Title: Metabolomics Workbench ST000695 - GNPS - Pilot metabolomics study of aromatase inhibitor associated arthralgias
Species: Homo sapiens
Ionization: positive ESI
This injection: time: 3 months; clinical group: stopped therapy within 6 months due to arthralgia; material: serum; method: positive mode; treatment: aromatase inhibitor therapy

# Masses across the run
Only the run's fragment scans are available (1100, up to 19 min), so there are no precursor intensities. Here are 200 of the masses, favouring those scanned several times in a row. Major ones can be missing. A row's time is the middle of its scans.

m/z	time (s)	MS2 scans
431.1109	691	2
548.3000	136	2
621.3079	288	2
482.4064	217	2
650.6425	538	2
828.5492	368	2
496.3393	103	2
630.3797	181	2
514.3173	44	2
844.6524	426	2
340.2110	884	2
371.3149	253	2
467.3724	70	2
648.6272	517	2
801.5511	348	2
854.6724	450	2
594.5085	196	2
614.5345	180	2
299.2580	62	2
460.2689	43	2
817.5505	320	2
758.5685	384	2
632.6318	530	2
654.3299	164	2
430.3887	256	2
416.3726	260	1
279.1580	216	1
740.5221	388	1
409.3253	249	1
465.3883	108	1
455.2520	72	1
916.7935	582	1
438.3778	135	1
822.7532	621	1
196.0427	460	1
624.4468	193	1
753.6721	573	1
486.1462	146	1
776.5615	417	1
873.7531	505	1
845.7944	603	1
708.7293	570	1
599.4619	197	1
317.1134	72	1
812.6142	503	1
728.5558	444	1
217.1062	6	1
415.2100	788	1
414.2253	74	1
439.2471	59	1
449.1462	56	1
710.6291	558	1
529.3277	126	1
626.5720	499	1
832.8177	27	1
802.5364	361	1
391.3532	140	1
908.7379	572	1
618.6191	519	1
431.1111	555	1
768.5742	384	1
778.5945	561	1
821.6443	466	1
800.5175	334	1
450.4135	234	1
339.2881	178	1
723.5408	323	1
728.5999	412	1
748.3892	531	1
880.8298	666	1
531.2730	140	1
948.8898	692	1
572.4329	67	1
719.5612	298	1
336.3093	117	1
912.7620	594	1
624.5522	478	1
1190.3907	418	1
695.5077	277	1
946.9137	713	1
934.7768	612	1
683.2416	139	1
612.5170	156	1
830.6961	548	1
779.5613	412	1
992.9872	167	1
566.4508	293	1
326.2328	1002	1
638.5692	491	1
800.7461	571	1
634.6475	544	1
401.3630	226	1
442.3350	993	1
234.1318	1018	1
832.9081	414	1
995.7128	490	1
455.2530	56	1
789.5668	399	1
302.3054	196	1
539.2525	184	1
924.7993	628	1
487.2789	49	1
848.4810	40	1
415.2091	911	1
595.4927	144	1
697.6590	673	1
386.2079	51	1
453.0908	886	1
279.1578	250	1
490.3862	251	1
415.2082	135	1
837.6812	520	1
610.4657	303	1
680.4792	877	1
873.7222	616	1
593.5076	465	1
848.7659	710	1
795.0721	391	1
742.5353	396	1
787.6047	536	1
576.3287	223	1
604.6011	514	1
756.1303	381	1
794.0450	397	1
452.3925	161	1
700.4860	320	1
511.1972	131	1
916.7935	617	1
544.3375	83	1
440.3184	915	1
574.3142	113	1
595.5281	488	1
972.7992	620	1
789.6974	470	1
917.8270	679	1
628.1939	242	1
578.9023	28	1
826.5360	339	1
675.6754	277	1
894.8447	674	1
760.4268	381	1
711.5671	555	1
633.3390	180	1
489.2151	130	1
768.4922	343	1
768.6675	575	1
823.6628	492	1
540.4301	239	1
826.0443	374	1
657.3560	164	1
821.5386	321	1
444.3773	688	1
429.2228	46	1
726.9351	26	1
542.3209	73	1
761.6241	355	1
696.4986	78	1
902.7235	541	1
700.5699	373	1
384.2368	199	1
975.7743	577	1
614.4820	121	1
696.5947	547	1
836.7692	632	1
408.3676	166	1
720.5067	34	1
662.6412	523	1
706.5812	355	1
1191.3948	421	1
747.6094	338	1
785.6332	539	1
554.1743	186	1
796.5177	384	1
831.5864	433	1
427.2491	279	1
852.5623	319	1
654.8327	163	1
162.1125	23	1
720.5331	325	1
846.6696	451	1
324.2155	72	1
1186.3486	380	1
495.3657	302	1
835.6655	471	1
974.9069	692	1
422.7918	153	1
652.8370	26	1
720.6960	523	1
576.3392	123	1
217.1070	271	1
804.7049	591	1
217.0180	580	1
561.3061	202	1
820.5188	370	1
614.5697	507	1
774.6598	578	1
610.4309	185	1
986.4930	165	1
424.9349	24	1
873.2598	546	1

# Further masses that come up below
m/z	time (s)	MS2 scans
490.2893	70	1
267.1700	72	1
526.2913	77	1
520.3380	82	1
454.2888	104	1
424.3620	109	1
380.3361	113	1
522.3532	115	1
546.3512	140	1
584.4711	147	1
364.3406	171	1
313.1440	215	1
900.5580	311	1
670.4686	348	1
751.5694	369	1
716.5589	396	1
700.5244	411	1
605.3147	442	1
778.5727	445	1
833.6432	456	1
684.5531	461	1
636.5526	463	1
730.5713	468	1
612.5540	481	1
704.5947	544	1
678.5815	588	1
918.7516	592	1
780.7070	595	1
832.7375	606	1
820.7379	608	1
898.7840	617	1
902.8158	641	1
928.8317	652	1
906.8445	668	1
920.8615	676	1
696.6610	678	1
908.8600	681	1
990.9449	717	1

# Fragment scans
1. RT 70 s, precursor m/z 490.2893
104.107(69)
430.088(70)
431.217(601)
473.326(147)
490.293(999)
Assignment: A weak lead: LPC 14:0, C22H46NO7P, [M+Na]+. Confidence 0.55.
Assigned peaks:
- 490.293 C22H46NNaO7P+ precursor
- 431.217 C19H37NaO7P+ (C3H9N lost)
- 104.107 C5H14NO+

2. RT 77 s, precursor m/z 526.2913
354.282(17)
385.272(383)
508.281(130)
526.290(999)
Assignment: Fragments are those of a lysophosphatidylethanolamine. Mass fits LPE 22:6, C27H44NO7P, as [M+H]+.
Assigned peaks:
- 526.290 C27H45NO7P+ precursor
- 508.281 C27H43NO6P+ (H2O lost)
- 354.282 C24H36NO+ (C3H9O6P lost)

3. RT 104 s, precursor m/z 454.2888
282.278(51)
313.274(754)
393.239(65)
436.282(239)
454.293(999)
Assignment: LPE 16:0, C21H44NO7P, [M+H]+ (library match). Branching and the place of the chain on the backbone are not determined.
Assigned peaks:
- 454.293 C21H45NO7P+ precursor
- 436.282 C21H43NO6P+ (H2O lost)
- 393.239 C19H38O6P+ (C2H7NO lost)
- 313.274 C19H37O3+ (C2H8NO4P lost)

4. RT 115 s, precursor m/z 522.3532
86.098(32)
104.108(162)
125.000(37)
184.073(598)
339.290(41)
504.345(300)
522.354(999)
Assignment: Lipid: LPC 18:1 (C26H52NO7P, [M+H]+).
Assigned peaks:
- 522.354 C26H53NO7P+ precursor
- 504.345 C26H51NO6P+ (H2O lost)
- 339.290 C21H39O3+ (C5H14NO4P lost)
- 184.073 C5H15NO4P+
- 125.000 C2H6O4P+
- 104.108 C5H14NO+

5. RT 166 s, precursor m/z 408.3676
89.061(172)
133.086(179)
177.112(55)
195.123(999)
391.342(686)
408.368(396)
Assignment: Tentatively 2-[2-[2-(2-tetradecoxyethoxy)ethoxy]ethoxy]ethanol, CCCCCCCCCCCCCCOCCOCCOCCOCCO or a related isomer (C22H46O5, [M+NH4]+). Confidence 0.51. Likely class: Organooxygen compounds.
Assigned peaks:
- 408.368 C22H50NO5+ precursor
- 391.342 C22H47O5+ (NH3 lost)
- 195.123 C8H19O5+

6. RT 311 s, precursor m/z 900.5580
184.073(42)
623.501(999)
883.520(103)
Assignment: PI 38:6, C47H79O13P, [M+NH4]+; phosphatidylinositol by its class-specific fragments.

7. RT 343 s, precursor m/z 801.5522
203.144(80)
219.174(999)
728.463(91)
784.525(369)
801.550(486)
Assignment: [M+NH4]+ of C48H69N3O6; best candidate, uncertain: Irganox 3114, CC(C)(C)c1cc(Cn2c(=O)n(Cc3cc(C(C)(C)C)c(O)c(C(C)(C)C)c3)c(=O)n(Cc3cc(C(C)(C)C)c(O)c(C(C)(C)C)c3)c2=O)cc(C(C)(C)C)c1O. Confidence 0.66.
Chance of each structure for C48H69N3O6 [M+NH4]+:
- Irganox 3114, CC(C)(C)c1cc(Cn2c(=O)n(Cc3cc(C(C)(C)C)c(O)c(C(C)(C)C)c3)c(=O)n(Cc3cc(C(C)(C)C)c(O)c(C(C)(C)C)c3)c2=O)cc(C(C)(C)C)c1O, p=0.66
- none of these, p=0.34
Assigned peaks:
- 801.550 C48H73N4O6+ precursor
- 784.525 C48H70N3O6+ (NH3 lost)
- 728.463 C44H62N3O6+ (C4H11N lost)
- 219.174 C15H23O+
- 203.144 C14H19O+

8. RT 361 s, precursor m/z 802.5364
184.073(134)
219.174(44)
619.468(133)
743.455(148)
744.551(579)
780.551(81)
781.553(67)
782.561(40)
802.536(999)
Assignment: A weak lead: PC 38:8, C46H76NO8P, [M+H]+. Confidence 0.61.
Assigned peaks:
- 802.536 C46H77NO8P+ precursor
- 219.174 C15H23O+
- 184.073 C5H15NO4P+

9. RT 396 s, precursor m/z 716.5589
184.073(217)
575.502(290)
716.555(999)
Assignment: ether phosphatidylcholine; PC O-32:2; C40H78NO7P; [M+H]+. Only the total of carbons and double bonds is known.
Assigned peaks:
- 716.555 C40H79NO7P+ precursor
- 575.502 C37H67O4+
- 184.073 C5H15NO4P+

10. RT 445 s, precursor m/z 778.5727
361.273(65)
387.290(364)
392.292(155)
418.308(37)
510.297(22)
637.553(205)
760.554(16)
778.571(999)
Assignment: A weak lead: PE O-40:6, C45H80NO7P, [M+H]+. Confidence 0.55.
Assigned peaks:
- 778.571 C45H81NO7P+ precursor
- 510.297 C27H45NO6P+
- 418.308 C22H45NO4P+
- 392.292 C20H43NO4P+
- 387.290 C25H39O3+
- 361.273 C23H37O3+

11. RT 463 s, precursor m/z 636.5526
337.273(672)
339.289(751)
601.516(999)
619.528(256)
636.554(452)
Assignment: diacylglycerol; DG 18:1_18:2; C39H70O5; [M+NH4]+.
Assigned peaks:
- 636.554 C39H74NO5+ precursor
- 619.528 C39H71O5+ (NH3 lost)
- 339.289 C21H39O3+
- 337.273 C21H37O3+

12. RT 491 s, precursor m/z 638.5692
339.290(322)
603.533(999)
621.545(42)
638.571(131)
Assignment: Level 3: DG 18:1_18:1 | C39H72O5 | [M+NH4]+.
Assigned peaks:
- 638.571 C39H76NO5+ precursor
- 621.545 C39H73O5+ (NH3 lost)
- 603.533 C39H71O4+ (H2O + NH3 lost)
- 339.290 C21H39O3+

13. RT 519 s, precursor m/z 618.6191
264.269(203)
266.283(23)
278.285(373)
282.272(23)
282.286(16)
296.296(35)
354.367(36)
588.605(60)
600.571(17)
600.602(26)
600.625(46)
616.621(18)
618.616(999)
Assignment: Fragments are those of a ceramide. Mass fits Cer 41:1;O2, C41H81NO3, as [M+H-H2O]+. Sum composition; the individual chains are not resolved.
Assigned peaks:
- 618.616 C41H80NO2+ precursor
- 296.296 C19H38NO+
- 278.285 C19H36N+
- 266.283 C18H36N+
- 264.269 C18H34N+

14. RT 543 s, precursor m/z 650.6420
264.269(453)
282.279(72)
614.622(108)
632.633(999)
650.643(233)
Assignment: Cer 18:1;O2/24:0, C42H83NO3, [M+H]+; ceramide by its class-specific fragments.
Assigned peaks:
- 650.643 C42H84NO3+ precursor
- 632.633 C42H82NO2+ (H2O lost)
- 614.622 C42H80NO+ (2 H2O lost)
- 282.279 C18H36NO+
- 264.269 C18H34N+

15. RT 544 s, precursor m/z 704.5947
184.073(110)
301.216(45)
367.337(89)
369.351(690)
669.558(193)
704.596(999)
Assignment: Lipid CE 20:5;O (C47H74O3, [M+NH4]+); chains and positions are not fixed. Confidence 0.93.
Assigned peaks:
- 704.596 C47H78NO3+ precursor
- 669.558 C47H73O2+ (H2O + NH3 lost)
- 369.351 C27H45+
- 367.337 C27H43+
- 301.216 C20H29O2+

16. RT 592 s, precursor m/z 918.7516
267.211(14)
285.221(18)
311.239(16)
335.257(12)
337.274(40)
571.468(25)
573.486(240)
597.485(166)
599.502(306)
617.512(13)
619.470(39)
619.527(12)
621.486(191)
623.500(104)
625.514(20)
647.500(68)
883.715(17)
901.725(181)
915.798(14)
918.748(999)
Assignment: Lipid: TG 56:9 (C59H96O6, [M+NH4]+). Only the total of carbons and double bonds is known.
Assigned peaks:
- 918.748 C59H100NO6+ precursor
- 901.725 C59H97O6+ (NH3 lost)
- 883.715 C59H95O5+ (H2O + NH3 lost)
- 621.486 C41H65O4+
- 619.527 C39H71O5+
- 619.470 C41H63O4+
- 617.512 C39H69O5+
- 599.502 C39H67O4+
- 573.486 C37H65O4+
- 337.274 C21H37O3+
- 335.257 C21H35O3+
- 311.239 C22H31O+
- 285.221 C20H29O+
- 267.211 C20H27+

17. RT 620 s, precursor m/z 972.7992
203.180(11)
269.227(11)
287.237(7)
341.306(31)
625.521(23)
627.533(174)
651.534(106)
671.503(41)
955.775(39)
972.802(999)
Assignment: [M+NH4]+ of TG 60:10, C63H102O6 (rule-based lipid annotation). Only the total of carbons and double bonds is known.
Assigned peaks:
- 972.802 C63H106NO6+ precursor
- 955.775 C63H103O6+ (NH3 lost)
- 671.503 C45H67O4+
- 651.534 C43H71O4+
- 627.533 C41H71O4+
- 625.521 C41H69O4+
- 341.306 C21H41O3+
- 287.237 C20H31O+
- 269.227 C20H29+
- 203.180 C15H23+

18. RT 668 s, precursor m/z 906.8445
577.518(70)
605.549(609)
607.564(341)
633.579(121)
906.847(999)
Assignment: Level 3: TG 54:1 | C57H108O6 | [M+NH4]+. Sum composition; the individual chains are not resolved.
Assigned peaks:
- 906.847 C57H112NO6+ precursor
- 607.564 C39H75O4+
- 605.549 C39H73O4+
- 577.518 C37H69O4+

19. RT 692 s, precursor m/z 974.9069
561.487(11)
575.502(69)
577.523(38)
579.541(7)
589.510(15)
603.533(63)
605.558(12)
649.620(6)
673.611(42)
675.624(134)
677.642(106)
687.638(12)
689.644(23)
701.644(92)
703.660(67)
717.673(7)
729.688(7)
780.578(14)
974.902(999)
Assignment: triacylglycerol; TG 59:2; C62H116O6; [M+NH4]+.
Assigned peaks:
- 974.902 C62H120NO6+ precursor
- 717.673 C47H89O4+
- 703.660 C46H87O4+
- 701.644 C46H85O4+
- 689.644 C45H85O4+
- 677.642 C44H85O4+
- 673.611 C44H81O4+
- 603.533 C39H71O4+
- 589.510 C37H67NO4+•
- 577.523 C37H69O4+
- 575.502 C37H67O4+
- 561.487 C36H65O4+

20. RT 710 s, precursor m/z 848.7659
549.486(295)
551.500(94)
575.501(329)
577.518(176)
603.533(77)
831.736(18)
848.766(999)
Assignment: triacylglycerol; TG 50:2; C53H98O6; [M+NH4]+.
Assigned peaks:
- 848.766 C53H102NO6+ precursor
- 603.533 C39H71O4+
- 577.518 C37H69O4+
- 575.501 C37H67O4+
- 549.486 C35H65O4+

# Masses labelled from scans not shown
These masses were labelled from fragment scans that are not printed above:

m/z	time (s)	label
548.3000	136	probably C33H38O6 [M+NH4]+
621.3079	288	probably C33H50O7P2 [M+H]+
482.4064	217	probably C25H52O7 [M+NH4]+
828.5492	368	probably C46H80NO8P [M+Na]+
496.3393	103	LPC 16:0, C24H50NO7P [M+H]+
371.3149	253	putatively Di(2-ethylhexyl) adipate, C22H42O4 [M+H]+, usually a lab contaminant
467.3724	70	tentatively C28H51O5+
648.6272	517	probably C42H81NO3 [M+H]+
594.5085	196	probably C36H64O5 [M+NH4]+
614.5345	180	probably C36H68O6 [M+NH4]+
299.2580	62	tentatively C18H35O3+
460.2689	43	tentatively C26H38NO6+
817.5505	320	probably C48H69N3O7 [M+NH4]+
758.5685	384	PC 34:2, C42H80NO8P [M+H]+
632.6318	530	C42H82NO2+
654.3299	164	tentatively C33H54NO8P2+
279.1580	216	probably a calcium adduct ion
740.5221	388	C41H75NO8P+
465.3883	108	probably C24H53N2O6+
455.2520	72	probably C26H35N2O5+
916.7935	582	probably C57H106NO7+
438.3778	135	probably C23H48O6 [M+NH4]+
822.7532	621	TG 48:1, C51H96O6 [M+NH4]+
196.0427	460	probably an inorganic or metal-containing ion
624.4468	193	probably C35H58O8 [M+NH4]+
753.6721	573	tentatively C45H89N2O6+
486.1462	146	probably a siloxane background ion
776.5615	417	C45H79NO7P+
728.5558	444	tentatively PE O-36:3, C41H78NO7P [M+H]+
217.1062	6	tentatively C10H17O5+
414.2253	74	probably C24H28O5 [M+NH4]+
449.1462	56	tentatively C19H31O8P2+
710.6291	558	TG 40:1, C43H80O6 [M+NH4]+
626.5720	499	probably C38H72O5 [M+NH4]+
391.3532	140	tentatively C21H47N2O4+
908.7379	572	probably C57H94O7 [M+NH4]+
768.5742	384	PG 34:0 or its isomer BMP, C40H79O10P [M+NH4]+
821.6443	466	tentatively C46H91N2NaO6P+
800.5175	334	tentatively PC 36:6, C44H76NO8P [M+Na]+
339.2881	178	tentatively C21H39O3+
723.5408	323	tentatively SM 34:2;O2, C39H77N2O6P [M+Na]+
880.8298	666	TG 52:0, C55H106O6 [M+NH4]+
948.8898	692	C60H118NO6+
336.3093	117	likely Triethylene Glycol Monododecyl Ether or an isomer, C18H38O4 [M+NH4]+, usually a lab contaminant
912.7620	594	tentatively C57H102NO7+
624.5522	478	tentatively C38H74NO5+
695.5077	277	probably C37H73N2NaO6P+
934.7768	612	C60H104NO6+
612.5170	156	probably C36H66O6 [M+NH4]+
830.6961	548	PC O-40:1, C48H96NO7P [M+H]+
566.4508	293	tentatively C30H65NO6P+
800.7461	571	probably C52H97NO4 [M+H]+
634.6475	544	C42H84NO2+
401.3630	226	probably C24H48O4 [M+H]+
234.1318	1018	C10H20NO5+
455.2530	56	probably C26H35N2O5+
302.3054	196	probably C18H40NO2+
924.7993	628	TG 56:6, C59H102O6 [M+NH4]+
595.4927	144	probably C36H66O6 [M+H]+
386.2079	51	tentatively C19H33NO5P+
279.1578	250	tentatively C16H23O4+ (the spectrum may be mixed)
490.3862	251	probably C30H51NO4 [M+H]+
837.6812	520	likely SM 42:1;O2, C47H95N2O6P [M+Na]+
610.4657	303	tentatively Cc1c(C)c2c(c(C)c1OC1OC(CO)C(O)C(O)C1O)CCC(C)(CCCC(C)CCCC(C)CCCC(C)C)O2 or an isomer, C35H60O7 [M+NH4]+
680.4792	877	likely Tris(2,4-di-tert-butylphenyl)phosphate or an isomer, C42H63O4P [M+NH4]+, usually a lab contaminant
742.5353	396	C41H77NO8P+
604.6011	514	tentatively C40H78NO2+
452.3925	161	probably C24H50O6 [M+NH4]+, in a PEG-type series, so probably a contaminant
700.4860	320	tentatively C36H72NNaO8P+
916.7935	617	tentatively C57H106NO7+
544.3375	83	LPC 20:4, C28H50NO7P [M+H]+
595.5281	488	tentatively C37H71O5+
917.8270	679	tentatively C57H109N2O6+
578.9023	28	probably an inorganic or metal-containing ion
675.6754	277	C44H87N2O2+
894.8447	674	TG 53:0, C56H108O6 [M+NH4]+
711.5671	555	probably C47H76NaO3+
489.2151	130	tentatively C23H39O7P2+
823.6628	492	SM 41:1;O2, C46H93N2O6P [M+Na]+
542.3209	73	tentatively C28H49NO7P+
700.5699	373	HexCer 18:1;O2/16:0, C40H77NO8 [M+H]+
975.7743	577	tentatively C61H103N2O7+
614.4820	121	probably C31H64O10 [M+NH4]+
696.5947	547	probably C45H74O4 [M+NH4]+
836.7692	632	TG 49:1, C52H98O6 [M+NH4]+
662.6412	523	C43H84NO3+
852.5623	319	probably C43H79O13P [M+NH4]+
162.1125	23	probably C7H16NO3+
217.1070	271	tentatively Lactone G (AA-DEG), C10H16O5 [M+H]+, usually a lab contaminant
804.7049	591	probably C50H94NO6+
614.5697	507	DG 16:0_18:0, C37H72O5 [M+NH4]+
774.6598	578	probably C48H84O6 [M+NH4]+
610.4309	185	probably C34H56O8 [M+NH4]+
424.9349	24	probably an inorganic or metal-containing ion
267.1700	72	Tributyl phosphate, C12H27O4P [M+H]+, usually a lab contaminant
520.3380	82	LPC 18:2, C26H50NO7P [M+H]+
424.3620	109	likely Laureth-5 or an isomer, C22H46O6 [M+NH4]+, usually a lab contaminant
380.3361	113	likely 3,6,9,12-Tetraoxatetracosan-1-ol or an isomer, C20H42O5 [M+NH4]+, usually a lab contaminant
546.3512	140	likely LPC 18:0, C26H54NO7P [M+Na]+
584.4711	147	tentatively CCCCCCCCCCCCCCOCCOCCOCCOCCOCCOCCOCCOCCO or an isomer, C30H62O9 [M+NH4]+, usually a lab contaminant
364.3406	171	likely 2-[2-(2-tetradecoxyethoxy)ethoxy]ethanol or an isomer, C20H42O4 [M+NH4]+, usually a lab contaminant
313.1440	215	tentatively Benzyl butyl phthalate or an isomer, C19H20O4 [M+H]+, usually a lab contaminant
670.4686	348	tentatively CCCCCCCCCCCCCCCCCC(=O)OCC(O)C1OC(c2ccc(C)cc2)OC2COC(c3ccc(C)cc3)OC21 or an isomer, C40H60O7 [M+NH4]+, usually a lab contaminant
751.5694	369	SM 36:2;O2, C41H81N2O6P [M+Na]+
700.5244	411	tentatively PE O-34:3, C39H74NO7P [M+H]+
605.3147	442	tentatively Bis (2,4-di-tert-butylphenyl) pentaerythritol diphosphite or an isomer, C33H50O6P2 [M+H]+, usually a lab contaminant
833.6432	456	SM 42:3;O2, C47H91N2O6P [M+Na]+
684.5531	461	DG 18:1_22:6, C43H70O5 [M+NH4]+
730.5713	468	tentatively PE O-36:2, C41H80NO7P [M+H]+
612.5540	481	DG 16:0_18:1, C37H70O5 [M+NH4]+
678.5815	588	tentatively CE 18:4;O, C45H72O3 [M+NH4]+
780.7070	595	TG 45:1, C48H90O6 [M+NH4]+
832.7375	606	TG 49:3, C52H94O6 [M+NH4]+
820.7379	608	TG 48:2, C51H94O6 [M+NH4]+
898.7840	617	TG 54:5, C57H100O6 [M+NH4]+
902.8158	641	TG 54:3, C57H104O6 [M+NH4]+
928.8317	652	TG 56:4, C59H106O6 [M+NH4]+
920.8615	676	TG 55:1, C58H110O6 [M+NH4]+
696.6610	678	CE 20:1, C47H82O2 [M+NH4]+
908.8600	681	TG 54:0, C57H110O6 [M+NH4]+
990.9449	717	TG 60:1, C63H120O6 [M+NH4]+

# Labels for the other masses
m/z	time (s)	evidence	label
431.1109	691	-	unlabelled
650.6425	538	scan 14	Cer 18:1;O2/24:0, C42H83NO3 [M+H]+
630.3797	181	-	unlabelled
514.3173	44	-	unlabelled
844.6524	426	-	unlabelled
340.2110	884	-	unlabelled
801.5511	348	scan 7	tentatively Irganox 3114, C48H69N3O6 [M+NH4]+, usually a lab contaminant
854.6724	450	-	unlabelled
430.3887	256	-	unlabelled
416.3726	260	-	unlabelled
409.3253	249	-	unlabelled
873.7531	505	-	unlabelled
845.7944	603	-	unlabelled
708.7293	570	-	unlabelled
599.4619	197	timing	probably [M+Na]+ of the molecule that gives 594.5085 (C36H64O5)
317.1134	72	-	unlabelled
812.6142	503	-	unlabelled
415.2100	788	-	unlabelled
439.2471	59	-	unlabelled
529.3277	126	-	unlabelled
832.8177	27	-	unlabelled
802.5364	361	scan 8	tentatively PC 38:8, C46H76NO8P [M+H]+
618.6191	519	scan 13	Cer 41:1;O2, C41H81NO3 [M+H-H2O]+
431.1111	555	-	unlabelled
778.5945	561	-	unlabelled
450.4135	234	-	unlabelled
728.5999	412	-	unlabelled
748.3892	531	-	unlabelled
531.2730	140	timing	probably [M+H]+ of the molecule that gives 548.3000 (C33H38O6)
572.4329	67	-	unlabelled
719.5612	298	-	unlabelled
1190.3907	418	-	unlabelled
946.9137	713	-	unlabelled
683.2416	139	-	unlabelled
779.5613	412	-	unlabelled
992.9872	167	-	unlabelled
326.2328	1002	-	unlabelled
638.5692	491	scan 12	DG 18:1_18:1, C39H72O5 [M+NH4]+
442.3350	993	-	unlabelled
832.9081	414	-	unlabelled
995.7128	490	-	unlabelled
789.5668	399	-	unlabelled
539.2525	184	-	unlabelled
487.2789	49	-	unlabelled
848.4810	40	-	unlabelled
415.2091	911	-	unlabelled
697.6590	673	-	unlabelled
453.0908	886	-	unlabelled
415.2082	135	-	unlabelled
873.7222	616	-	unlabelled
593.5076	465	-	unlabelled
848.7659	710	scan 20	TG 50:2, C53H98O6 [M+NH4]+
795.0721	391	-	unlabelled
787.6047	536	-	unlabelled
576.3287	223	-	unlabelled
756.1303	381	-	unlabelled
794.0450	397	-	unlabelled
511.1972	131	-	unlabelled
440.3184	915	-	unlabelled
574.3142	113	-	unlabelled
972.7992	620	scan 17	TG 60:10, C63H102O6 [M+NH4]+
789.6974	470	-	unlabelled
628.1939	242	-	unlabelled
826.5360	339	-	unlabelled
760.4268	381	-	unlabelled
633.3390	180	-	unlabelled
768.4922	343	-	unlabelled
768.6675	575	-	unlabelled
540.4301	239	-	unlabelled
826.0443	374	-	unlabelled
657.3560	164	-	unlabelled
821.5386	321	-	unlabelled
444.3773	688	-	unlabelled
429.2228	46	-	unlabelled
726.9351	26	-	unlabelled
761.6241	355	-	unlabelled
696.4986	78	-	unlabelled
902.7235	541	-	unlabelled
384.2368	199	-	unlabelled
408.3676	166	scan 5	tentatively 2-[2-[2-(2-tetradecoxyethoxy)ethoxy]ethoxy]ethanol or an isomer, C22H46O5 [M+NH4]+, usually a lab contaminant
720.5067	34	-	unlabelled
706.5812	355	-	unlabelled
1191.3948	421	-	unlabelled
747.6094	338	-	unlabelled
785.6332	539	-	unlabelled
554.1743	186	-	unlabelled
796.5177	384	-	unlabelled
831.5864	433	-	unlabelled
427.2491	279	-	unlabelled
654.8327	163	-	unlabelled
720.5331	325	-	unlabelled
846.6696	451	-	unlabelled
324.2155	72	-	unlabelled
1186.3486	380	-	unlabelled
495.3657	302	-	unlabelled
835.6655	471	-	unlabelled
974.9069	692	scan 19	TG 59:2, C62H116O6 [M+NH4]+
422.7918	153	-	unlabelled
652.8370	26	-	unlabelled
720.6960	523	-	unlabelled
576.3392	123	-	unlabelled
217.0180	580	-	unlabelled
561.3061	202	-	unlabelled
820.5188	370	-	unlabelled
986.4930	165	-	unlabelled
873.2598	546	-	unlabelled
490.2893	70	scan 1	tentatively LPC 14:0, C22H46NO7P [M+Na]+
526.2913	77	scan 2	LPE 22:6, C27H44NO7P [M+H]+
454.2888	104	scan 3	putatively LPE 16:0, C21H44NO7P [M+H]+
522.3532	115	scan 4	LPC 18:1, C26H52NO7P [M+H]+
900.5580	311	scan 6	PI 38:6, C47H79O13P [M+NH4]+
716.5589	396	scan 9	PC O-32:2, C40H78NO7P [M+H]+
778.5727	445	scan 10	tentatively PE O-40:6, C45H80NO7P [M+H]+
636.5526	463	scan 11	DG 18:1_18:2, C39H70O5 [M+NH4]+
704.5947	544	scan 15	CE 20:5;O, C47H74O3 [M+NH4]+
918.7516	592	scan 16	TG 56:9, C59H96O6 [M+NH4]+
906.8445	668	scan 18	TG 54:1, C57H108O6 [M+NH4]+

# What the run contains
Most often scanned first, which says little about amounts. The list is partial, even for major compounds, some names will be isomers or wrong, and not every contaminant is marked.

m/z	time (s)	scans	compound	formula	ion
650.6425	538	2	Cer 18:1;O2/24:0	C42H83NO3	[M+H]+
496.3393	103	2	LPC 16:0	C24H50NO7P	[M+H]+
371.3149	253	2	putatively Di(2-ethylhexyl) adipate, usually a lab contaminant	C22H42O4	[M+H]+
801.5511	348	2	tentatively Irganox 3114, usually a lab contaminant	C48H69N3O6	[M+NH4]+
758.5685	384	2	PC 34:2	C42H80NO8P	[M+H]+
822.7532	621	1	TG 48:1	C51H96O6	[M+NH4]+
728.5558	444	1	tentatively PE O-36:3	C41H78NO7P	[M+H]+
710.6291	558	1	TG 40:1	C43H80O6	[M+NH4]+
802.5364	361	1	tentatively PC 38:8	C46H76NO8P	[M+H]+
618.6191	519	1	Cer 41:1;O2	C41H81NO3	[M+H-H2O]+
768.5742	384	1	PG 34:0 or its isomer BMP	C40H79O10P	[M+NH4]+
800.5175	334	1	tentatively PC 36:6	C44H76NO8P	[M+Na]+
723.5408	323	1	tentatively SM 34:2;O2	C39H77N2O6P	[M+Na]+
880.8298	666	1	TG 52:0	C55H106O6	[M+NH4]+
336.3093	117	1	likely Triethylene Glycol Monododecyl Ether or an isomer, usually a lab contaminant	C18H38O4	[M+NH4]+
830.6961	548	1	PC O-40:1	C48H96NO7P	[M+H]+
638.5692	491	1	DG 18:1_18:1	C39H72O5	[M+NH4]+
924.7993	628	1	TG 56:6	C59H102O6	[M+NH4]+
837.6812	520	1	likely SM 42:1;O2	C47H95N2O6P	[M+Na]+
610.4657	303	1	tentatively Cc1c(C)c2c(c(C)c1OC1OC(CO)C(O)C(O)C1O)CCC(C)(CCCC(C)CCCC(C)CCCC(C)C)O2 or an isomer	C35H60O7	[M+NH4]+
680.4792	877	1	likely Tris(2,4-di-tert-butylphenyl)phosphate or an isomer, usually a lab contaminant	C42H63O4P	[M+NH4]+
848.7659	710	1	TG 50:2	C53H98O6	[M+NH4]+
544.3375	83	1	LPC 20:4	C28H50NO7P	[M+H]+
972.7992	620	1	TG 60:10	C63H102O6	[M+NH4]+
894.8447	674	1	TG 53:0	C56H108O6	[M+NH4]+
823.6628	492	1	SM 41:1;O2	C46H93N2O6P	[M+Na]+
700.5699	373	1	HexCer 18:1;O2/16:0	C40H77NO8	[M+H]+
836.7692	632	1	TG 49:1	C52H98O6	[M+NH4]+
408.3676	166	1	tentatively 2-[2-[2-(2-tetradecoxyethoxy)ethoxy]ethoxy]ethanol or an isomer, usually a lab contaminant	C22H46O5	[M+NH4]+
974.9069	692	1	TG 59:2	C62H116O6	[M+NH4]+
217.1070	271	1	tentatively Lactone G (AA-DEG), usually a lab contaminant	C10H16O5	[M+H]+
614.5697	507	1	DG 16:0_18:0	C37H72O5	[M+NH4]+
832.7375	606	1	TG 49:3	C52H94O6	[M+NH4]+
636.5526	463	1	DG 18:1_18:2	C39H70O5	[M+NH4]+
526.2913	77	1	LPE 22:6	C27H44NO7P	[M+H]+
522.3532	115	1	LPC 18:1	C26H52NO7P	[M+H]+
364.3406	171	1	likely 2-[2-(2-tetradecoxyethoxy)ethoxy]ethanol or an isomer, usually a lab contaminant	C20H42O4	[M+NH4]+
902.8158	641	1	TG 54:3	C57H104O6	[M+NH4]+
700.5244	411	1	tentatively PE O-34:3	C39H74NO7P	[M+H]+
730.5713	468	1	tentatively PE O-36:2	C41H80NO7P	[M+H]+
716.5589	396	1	PC O-32:2	C40H78NO7P	[M+H]+
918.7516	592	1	TG 56:9	C59H96O6	[M+NH4]+
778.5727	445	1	tentatively PE O-40:6	C45H80NO7P	[M+H]+
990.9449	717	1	TG 60:1	C63H120O6	[M+NH4]+
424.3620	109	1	likely Laureth-5 or an isomer, usually a lab contaminant	C22H46O6	[M+NH4]+
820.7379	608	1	TG 48:2	C51H94O6	[M+NH4]+
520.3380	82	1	LPC 18:2	C26H50NO7P	[M+H]+
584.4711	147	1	tentatively CCCCCCCCCCCCCCOCCOCCOCCOCCOCCOCCOCCOCCO or an isomer, usually a lab contaminant	C30H62O9	[M+NH4]+
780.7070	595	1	TG 45:1	C48H90O6	[M+NH4]+
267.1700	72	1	Tributyl phosphate, usually a lab contaminant	C12H27O4P	[M+H]+
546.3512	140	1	likely LPC 18:0	C26H54NO7P	[M+Na]+
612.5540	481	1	DG 16:0_18:1	C37H70O5	[M+NH4]+
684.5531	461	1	DG 18:1_22:6	C43H70O5	[M+NH4]+
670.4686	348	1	tentatively CCCCCCCCCCCCCCCCCC(=O)OCC(O)C1OC(c2ccc(C)cc2)OC2COC(c3ccc(C)cc3)OC21 or an isomer, usually a lab contaminant	C40H60O7	[M+NH4]+
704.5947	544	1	CE 20:5;O	C47H74O3	[M+NH4]+
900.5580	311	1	PI 38:6	C47H79O13P	[M+NH4]+
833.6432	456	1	SM 42:3;O2	C47H91N2O6P	[M+Na]+
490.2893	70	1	tentatively LPC 14:0	C22H46NO7P	[M+Na]+
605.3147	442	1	tentatively Bis (2,4-di-tert-butylphenyl) pentaerythritol diphosphite or an isomer, usually a lab contaminant	C33H50O6P2	[M+H]+
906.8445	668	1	TG 54:1	C57H108O6	[M+NH4]+
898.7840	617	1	TG 54:5	C57H100O6	[M+NH4]+
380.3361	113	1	likely 3,6,9,12-Tetraoxatetracosan-1-ol or an isomer, usually a lab contaminant	C20H42O5	[M+NH4]+
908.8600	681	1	TG 54:0	C57H110O6	[M+NH4]+
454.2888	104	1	putatively LPE 16:0	C21H44NO7P	[M+H]+
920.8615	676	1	TG 55:1	C58H110O6	[M+NH4]+
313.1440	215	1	tentatively Benzyl butyl phthalate or an isomer, usually a lab contaminant	C19H20O4	[M+H]+
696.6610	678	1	CE 20:1	C47H82O2	[M+NH4]+
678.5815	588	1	tentatively CE 18:4;O	C45H72O3	[M+NH4]+
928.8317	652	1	TG 56:4	C59H106O6	[M+NH4]+
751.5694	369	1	SM 36:2;O2	C41H81N2O6P	[M+Na]+